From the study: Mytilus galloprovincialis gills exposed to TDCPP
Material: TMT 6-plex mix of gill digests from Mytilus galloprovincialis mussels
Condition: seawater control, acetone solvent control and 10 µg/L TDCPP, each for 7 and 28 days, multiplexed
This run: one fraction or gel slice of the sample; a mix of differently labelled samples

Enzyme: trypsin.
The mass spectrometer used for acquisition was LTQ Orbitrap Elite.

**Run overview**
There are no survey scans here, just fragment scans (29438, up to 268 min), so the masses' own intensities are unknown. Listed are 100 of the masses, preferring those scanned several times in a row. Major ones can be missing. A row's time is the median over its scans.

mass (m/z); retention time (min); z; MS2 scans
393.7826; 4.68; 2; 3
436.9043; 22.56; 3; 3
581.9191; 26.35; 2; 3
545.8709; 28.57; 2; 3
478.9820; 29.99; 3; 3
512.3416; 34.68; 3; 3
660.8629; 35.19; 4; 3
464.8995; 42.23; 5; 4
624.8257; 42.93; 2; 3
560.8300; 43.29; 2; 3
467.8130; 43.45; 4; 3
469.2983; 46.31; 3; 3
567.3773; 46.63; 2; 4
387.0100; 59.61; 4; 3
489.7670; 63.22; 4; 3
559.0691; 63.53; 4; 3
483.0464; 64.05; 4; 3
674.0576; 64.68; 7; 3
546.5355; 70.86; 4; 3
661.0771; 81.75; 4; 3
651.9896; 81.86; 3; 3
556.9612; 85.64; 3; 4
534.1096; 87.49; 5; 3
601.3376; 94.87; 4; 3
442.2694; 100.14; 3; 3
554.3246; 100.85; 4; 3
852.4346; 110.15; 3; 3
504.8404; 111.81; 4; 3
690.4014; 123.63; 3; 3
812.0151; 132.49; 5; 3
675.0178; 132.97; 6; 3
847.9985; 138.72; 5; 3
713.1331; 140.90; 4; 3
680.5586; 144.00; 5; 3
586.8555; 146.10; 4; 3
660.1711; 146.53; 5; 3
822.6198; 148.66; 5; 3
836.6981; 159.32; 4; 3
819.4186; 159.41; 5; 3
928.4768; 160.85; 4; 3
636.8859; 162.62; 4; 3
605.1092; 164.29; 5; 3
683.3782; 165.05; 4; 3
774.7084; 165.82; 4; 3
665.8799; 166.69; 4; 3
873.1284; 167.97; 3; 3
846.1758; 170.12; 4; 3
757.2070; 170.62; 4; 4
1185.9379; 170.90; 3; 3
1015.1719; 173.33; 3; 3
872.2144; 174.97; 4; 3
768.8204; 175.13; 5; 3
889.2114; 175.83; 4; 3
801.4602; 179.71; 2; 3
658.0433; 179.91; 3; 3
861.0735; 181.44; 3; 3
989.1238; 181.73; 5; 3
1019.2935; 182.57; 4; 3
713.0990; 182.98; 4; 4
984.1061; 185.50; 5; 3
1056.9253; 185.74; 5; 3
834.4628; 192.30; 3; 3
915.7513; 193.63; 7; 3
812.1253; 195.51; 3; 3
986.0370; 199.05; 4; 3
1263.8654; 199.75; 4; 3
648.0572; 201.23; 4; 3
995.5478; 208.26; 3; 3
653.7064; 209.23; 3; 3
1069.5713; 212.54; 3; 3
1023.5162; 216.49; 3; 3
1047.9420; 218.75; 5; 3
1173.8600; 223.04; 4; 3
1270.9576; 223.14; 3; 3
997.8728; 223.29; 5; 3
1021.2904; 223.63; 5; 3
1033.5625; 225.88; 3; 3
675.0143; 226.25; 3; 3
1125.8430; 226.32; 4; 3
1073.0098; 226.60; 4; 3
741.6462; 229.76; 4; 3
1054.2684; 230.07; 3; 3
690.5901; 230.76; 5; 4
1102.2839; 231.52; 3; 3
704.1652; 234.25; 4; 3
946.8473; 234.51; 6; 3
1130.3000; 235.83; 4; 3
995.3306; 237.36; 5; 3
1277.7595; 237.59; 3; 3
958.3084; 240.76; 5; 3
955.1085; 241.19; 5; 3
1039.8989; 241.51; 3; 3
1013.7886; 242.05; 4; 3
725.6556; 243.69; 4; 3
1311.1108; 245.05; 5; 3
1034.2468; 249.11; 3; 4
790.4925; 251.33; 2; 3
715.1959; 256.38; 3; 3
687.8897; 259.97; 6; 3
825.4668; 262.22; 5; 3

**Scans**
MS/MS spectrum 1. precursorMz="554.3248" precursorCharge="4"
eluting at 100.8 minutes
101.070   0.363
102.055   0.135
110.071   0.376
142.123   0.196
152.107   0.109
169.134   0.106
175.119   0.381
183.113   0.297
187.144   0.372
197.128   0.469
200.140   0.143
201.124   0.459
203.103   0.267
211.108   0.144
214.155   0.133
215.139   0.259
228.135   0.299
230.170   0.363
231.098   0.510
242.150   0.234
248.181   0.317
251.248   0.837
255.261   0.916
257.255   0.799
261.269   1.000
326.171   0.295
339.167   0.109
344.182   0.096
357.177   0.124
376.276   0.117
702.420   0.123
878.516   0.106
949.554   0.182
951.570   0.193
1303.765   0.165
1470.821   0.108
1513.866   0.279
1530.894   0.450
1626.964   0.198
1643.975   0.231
Ions assigned:
mz,ion
197.128,b2-H2O
1530.894,y11
175.119,y1
187.144,a2
101.070,Q immonium
230.170,intact tag
326.171,b3-H2O
1513.866,y11-NH3
215.139,b2
1643.975,y12
1626.964,y12-NH3
1303.765,y9
102.055,E immonium
357.177,internal EVQ
339.167,internal EVQ-H2O
344.182,b3
Best hit: LTEVQLQVTALTNDK[+229.1629]RR
Confidence in the match: 0.90

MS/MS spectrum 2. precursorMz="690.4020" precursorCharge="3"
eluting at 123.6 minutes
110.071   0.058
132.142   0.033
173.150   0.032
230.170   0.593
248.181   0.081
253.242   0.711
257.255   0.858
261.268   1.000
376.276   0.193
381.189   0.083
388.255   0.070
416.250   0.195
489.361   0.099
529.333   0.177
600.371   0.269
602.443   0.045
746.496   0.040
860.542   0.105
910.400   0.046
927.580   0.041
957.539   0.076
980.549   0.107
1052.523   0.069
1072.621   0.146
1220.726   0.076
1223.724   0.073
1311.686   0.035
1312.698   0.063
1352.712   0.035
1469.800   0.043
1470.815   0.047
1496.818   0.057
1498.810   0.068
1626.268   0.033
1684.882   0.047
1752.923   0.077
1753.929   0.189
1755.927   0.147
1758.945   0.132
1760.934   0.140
Ions assigned:
mz,ion
230.170,intact tag
600.371,b3
416.250,b1
376.276,y1
529.333,b2
1072.621,y8
980.549,b7-NH3
860.542,y6
489.361,y2
388.255,a1
602.443,y3
746.496,y5
Best hit: [+229.1629]-WLAPGSRPDNGSLIK[+229.1629]
Confidence in the match: 0.99

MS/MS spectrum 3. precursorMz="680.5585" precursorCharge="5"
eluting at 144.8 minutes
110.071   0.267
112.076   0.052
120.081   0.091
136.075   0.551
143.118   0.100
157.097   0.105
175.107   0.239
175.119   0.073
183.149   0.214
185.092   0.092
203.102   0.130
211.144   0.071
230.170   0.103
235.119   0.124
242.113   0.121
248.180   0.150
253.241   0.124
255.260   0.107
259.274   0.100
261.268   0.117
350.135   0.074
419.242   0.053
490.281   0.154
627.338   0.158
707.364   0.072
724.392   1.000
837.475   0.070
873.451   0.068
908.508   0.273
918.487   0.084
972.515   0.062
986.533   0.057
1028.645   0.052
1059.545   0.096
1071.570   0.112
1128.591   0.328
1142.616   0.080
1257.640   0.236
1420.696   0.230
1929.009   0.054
Ions assigned:
mz,ion
724.392,y6
136.075,Y immonium
1128.591,y10
908.508,y8
110.071,H immonium
1257.640,y11
1420.696,y12
183.149,internal PI-CO
627.338,y5
490.281,y4
235.119,internal PH
1071.570,y9
157.097,internal GV
230.170,intact tag
350.135,internal YEG
175.119,y1
707.364,y6-NH3
211.144,internal PI
837.475,y7
419.242,y3
Best hit: [+229.1629]-TTGIVLDSGDGVSHTVPIYEGYALPHAIMR
Confidence in the match: 0.90

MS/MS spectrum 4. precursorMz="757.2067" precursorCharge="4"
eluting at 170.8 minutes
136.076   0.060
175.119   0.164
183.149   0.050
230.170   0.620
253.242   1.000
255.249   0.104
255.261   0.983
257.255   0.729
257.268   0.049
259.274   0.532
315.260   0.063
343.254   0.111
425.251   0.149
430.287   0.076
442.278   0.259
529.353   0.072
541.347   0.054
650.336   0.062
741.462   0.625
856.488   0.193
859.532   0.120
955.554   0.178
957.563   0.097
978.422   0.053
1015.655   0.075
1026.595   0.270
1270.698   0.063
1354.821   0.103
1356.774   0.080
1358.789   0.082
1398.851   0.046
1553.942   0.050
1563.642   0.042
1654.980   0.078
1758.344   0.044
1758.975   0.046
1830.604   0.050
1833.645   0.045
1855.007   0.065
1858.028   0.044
Ions assigned:
mz,ion
741.462,y7
230.170,intact tag
1026.595,y10
442.278,y4
856.488,y8
955.554,y9
175.119,y1
425.251,y4-NH3
343.254,b1
957.563,y16^2
430.287,b2
1015.655,b5
529.353,b3
315.260,a1
541.347,y5
1553.942,y13
Best hit: [+229.1629]-ISVK[+229.1629]EPMQTGIK[+229.1629]AVDSLVPIGR
Confidence in the match: 0.99

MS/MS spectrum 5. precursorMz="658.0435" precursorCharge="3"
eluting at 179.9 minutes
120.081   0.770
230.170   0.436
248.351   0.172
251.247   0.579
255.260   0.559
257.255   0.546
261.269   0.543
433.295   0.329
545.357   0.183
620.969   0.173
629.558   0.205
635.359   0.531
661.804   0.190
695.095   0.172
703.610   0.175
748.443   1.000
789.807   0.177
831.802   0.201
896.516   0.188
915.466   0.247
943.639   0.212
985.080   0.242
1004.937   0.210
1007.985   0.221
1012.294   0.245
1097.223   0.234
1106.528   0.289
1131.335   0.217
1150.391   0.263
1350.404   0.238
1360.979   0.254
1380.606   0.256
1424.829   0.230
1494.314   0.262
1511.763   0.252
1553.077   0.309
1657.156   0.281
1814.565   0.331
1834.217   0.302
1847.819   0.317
Ions assigned:
mz,ion
748.443,b4
120.081,F immonium
635.359,b3
230.170,intact tag
433.295,y2
Best hit: [+229.1629]-YIELFLNSTQTGK[+229.1629]
Confidence in the match: 0.90

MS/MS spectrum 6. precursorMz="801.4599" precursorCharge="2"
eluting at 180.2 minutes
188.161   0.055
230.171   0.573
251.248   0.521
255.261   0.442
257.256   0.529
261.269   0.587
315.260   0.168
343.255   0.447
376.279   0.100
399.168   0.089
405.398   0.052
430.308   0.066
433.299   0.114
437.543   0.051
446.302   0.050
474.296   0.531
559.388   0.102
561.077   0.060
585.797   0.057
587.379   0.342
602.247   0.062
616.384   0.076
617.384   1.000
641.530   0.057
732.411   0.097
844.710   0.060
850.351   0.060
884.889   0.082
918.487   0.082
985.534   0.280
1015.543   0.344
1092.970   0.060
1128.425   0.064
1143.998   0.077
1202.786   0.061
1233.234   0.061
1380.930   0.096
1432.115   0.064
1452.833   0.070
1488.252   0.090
Ions assigned:
mz,ion
617.384,y4
230.171,intact tag
474.296,b2
343.255,b1
1015.543,y7
587.379,b3
985.534,b6
315.260,a1
433.299,y2
559.388,a3
376.279,y1
732.411,y5
399.168,internal PWD
918.487,y6
446.302,a2
Best hit: [+229.1629]-IMLPWDPSGK[+229.1629]
Confidence in the match: 0.99

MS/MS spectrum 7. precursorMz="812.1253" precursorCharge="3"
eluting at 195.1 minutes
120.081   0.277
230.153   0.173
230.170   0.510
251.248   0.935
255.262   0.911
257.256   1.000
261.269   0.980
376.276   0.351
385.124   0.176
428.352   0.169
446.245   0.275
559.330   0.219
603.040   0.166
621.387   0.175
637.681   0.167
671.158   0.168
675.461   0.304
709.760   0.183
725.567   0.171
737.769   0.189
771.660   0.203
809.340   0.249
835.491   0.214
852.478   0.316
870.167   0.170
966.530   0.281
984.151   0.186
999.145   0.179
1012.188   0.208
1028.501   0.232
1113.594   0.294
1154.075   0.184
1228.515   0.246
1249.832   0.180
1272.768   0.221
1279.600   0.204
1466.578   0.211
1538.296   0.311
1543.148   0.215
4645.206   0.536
Ions assigned:
mz,ion
230.170,intact tag
376.276,y1
852.478,b6-NH3
675.461,y4
1113.594,y7
966.530,y6
120.081,F immonium
446.245,b2
559.330,b3
835.491,y5
Best hit: [+229.1629]-SELPGRPLELFMC[+57.0215]SVLK[+229.1629]
Confidence in the match: 0.90

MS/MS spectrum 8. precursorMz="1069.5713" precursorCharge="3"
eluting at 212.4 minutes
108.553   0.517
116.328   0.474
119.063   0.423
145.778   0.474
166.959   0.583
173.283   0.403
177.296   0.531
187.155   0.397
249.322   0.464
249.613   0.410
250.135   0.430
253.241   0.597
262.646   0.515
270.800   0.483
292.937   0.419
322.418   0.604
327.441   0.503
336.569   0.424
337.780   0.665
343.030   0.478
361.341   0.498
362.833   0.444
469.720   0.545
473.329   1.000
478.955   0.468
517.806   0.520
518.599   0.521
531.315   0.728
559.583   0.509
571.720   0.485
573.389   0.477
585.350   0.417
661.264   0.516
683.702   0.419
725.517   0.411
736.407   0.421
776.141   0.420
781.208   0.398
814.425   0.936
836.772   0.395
Ions assigned:
mz,ion
473.329,y2
814.425,b6
531.315,b3
Best hit: [+229.1629]-MVAPADVQMTAFVSSSDVLHSFALPK[+229.1629]
Confidence in the match: 0.60
Other contenders: other, 0.40

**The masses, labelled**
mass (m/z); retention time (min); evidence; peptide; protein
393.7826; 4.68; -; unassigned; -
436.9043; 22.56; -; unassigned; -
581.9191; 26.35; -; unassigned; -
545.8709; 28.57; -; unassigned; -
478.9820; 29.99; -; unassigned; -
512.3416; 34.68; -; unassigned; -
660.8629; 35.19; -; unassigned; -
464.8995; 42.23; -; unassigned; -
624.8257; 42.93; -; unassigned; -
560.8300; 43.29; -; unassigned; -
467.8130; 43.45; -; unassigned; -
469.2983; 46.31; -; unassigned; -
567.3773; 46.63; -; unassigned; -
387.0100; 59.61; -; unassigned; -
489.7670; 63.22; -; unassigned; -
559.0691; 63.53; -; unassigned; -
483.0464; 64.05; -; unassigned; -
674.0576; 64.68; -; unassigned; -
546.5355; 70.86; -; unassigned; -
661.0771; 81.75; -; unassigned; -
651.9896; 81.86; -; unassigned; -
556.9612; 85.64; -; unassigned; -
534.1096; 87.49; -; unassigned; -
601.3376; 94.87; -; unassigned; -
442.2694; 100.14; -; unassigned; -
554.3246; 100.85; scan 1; LTEVQLQVTALTNDK[+229.1629]RR; Paramyosin (O96064)
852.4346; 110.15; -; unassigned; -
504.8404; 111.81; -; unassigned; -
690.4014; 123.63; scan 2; [+229.1629]-WLAPGSRPDNGSLIK[+229.1629]; Dihydropteridine reductase (A0A8B6E8V1)
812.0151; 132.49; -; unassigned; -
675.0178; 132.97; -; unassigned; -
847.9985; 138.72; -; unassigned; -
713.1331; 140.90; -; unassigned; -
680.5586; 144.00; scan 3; [+229.1629]-TTGIVLDSGDGVSHTVPIYEGYALPHAIMR; Actin (A0A8B6GYR0)
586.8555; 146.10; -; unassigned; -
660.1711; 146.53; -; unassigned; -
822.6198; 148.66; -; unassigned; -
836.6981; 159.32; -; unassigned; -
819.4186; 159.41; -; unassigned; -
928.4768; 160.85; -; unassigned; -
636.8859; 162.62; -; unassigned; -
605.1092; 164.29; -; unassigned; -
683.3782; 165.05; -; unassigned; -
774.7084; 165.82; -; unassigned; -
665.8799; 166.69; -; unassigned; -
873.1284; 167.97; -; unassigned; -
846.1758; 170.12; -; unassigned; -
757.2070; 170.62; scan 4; [+229.1629]-ISVK[+229.1629]EPMQTGIK[+229.1629]AVDSLVPIGR; ATP synthase subunit alpha (A0A8B6CRC1)
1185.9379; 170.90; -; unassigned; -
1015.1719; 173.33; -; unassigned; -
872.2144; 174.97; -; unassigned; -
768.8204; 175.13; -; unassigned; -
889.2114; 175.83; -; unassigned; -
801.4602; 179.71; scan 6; [+229.1629]-IMLPWDPSGK[+229.1629]; 40S ribosomal protein S3 (A0A8B6DCE2)
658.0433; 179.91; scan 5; [+229.1629]-YIELFLNSTQTGK[+229.1629]; Heterogeneous nuclear ribonucleoprotein F/H (A0A8B6DV60)
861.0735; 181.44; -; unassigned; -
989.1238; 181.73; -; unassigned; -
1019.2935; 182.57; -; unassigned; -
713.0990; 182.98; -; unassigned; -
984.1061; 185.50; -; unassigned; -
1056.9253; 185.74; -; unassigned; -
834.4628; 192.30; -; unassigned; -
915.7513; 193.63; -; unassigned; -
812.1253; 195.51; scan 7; [+229.1629]-SELPGRPLELFMC[+57.0215]SVLK[+229.1629]; small monomeric GTPase (A0A8B6CI86)
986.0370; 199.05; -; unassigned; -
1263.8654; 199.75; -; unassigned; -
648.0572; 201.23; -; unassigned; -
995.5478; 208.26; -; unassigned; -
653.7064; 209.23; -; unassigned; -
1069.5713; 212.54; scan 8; [+229.1629]-MVAPADVQMTAFVSSSDVLHSFALPK[+229.1629] (uncertain); COII, if the peptide is right
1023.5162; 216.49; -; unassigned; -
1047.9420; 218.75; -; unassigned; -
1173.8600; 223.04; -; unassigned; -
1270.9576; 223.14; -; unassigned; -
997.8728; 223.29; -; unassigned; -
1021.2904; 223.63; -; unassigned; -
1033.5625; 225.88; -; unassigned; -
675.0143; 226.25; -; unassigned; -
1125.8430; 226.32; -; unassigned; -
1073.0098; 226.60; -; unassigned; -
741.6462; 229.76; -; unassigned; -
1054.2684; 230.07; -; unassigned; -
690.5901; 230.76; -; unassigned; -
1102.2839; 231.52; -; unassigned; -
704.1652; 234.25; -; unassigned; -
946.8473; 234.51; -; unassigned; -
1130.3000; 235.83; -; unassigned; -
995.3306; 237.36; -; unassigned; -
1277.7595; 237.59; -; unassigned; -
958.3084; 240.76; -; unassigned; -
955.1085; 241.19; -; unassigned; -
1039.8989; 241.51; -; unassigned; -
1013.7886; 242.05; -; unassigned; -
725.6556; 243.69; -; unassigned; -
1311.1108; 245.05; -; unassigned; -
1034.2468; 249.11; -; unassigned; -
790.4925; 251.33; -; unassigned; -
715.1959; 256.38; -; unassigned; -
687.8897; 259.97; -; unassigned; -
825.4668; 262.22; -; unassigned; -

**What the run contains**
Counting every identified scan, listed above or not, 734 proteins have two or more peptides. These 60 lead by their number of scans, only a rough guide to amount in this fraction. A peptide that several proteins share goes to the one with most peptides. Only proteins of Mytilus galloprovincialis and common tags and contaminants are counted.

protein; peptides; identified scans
Tubulin beta chain (MGAL_10B065237, A0A8B6EYF6); 34; 90
Actin (MGAL_10B092169A, A0A8B6GYR0); 25; 50
Tubulin alpha chain (MGAL_10B051705, A0A8B6E981); 24; 50
Dynein heavy chain, axonemal (MGAL_10B063050, A0A8B6DPS1); 25; 28
Dynein heavy chain, axonemal (MGAL_10B085544, A0A8B6FT09); 26; 27
Histone H2A (MGAL_10B000810, A0A8B6F4A1); 15; 24
Collagen, type VI, alpha (MGAL_10B022863, A0A8B6H779); 17; 20
Uncharacterized protein (MGAL_10B077567, A0A8B6HIV7); 16; 20
EF-hand domain-containing protein (MGAL_10B074860, A0A8B6GHU1); 13; 20
ATP synthase subunit alpha (MGAL_10B056553, A0A8B6CRC1); 13; 18
Rootletin (MGAL_10B030738, A0A8B6DTX0); 13; 17
Histone H4 (Q6WV90); 12; 17
Poly [ADP-ribose] polymerase (MGAL_10B032600, A0A8B6CYA7); 15; 16
ATP synthase subunit beta (MGAL_10B034457, A0A8B6H7T7); 12; 16
Paramyosin (O96064); 13; 15
Calponin-homology (CH) domain-containing protein (MGAL_10B092334B, A0A8B6CDM1); 12; 14
phosphoenolpyruvate carboxykinase (GTP) (MGAL_10B018446, A0A8B6CG53); 11; 14
NAD(P) transhydrogenase, mitochondrial (MGAL_10B079845, A0A8B6HSX3); 10; 14
Advillin (MGAL_10B091153, A0A8B6C281); 10; 14
Outer dense fiber protein 3 (MGAL_10B080979, A0A8B6DGA0); 11; 13
Transitional endoplasmic reticulum ATPase (MGAL_10B073396, A0A8B6DJV9); 10; 13
Tektin (MGAL_10B026084, A0A8B6GHQ1); 10; 13
Cofilin (MGAL_10B014486, A0A8B6CVU1); 6; 13
Elongation factor 2 (MGAL_10B026869, A0A8B6EYD8); 12; 12
Uncharacterized protein (MGAL_10B067132, A0A8B6CJ24); 11; 12
Cilia- and flagella-associated protein 52 (MGAL_10B001366, A0A8B6F1U6); 10; 12
Mitochondria-eating protein (MGAL_10B062351, A0A8B6E895); 9; 12
Heat shock 70kDa protein 1/8 (MGAL_10B072421, A0A8B6E734); 9; 12
Putative C1q domain containing protein MgC1q6 (MgC1q6, F0V443); 6; 12
Histone H2B (H2B, Q6WV89); 11; 11
Isocitrate dehydrogenase [NADP] (MGAL_10B004483, I1VYX3); 10; 11
Trifunctional enzyme subunit alpha, mitochondrial (MGAL_10B033388, A0A8B6CMG1); 9; 11
6-phosphogluconate dehydrogenase, decarboxylating (MGAL_10B021916, A0A8B6H4C2); 9; 11
Actinin alpha (MGAL_10B074205, A0A8B6H3U1); 8; 11
GDP-L-fucose synthase (MGAL_10B027456, A0A8B6CCQ1); 8; 11
Glyceraldehyde-3-phosphate dehydrogenase (MGAL_10B004219, A0A8B6DZ81); 7; 11
Actin-interacting protein 1 (MGAL_10B076930, A0A8B6HDB4); 10; 10
Clathrin heavy chain (MGAL_10B026917, A0A8B6GYC9); 9; 10
Protein disulfide-isomerase (MGAL_10B011470, A0A8B6EJ02); 9; 10
NAD(P)H oxidase (H2O2-forming) (MGAL_10B003361, A0A8B6EV54); 8; 10
Major vault protein (MGAL_10B062589, A0A8B6C847); 8; 10
Leucyl aminopeptidase (MGAL_10B063438, A0A8B6EFR5); 8; 10
Beta/gamma crystallin 'Greek key' domain-containing protein (MGAL_10B016810, A0A8B6BM26); 8; 10
dihydropyrimidinase (MGAL_10B083983, A0A8B6H9E3); 7; 10
Peptidyl-prolyl cis-trans isomerase (MGAL_10B026660, A0A8B6BIH5); 6; 10
EF-hand domain-containing protein (MGAL_10B044847, A0A8B6BEK1); 9; 9
Alpha-1,4 glucan phosphorylase (MGAL_10B047227, A0A8B6CW94); 9; 9
SCO-spondin (MGAL_10B040589, A0A8B6DPQ0); 8; 9
Elongation factor 1-alpha (EF1-alpha, Q6BD10); 8; 9
Fructose-bisphosphate aldolase (MGAL_10B028849, A0A8B6BVI8); 8; 9
Small ribosomal subunit protein uS15 (MGAL_10B003200, A0A8B6D7T2); 7; 9
Creatine kinase (MGAL_10B039074, A0A8B6G3F1); 7; 9
Uncharacterized protein (MGAL_10B026612, A0A8B6GEI5); 5; 9
Cullin-associated NEDD8-dissociated protein 1 (MGAL_10B048999, A0A8B6GZC3); 8; 8
Aminopeptidase (MGAL_10B019629, A0A8B6D196); 8; 8
Aspartate aminotransferase (MGAL_10B071831, A0A8B6G9A0); 8; 8
Spectrin alpha (MGAL_10B045158, A0A8B6D810); 7; 8
Transglutaminase-like domain-containing protein (MGAL_10B086807, A0A8B6H439); 7; 8
Staphylococcal nuclease domain-containing protein 1 (MGAL_10B092222A, A0A8B6CGD1); 7; 8
Histone H2A (A0A166JUK2); 7; 8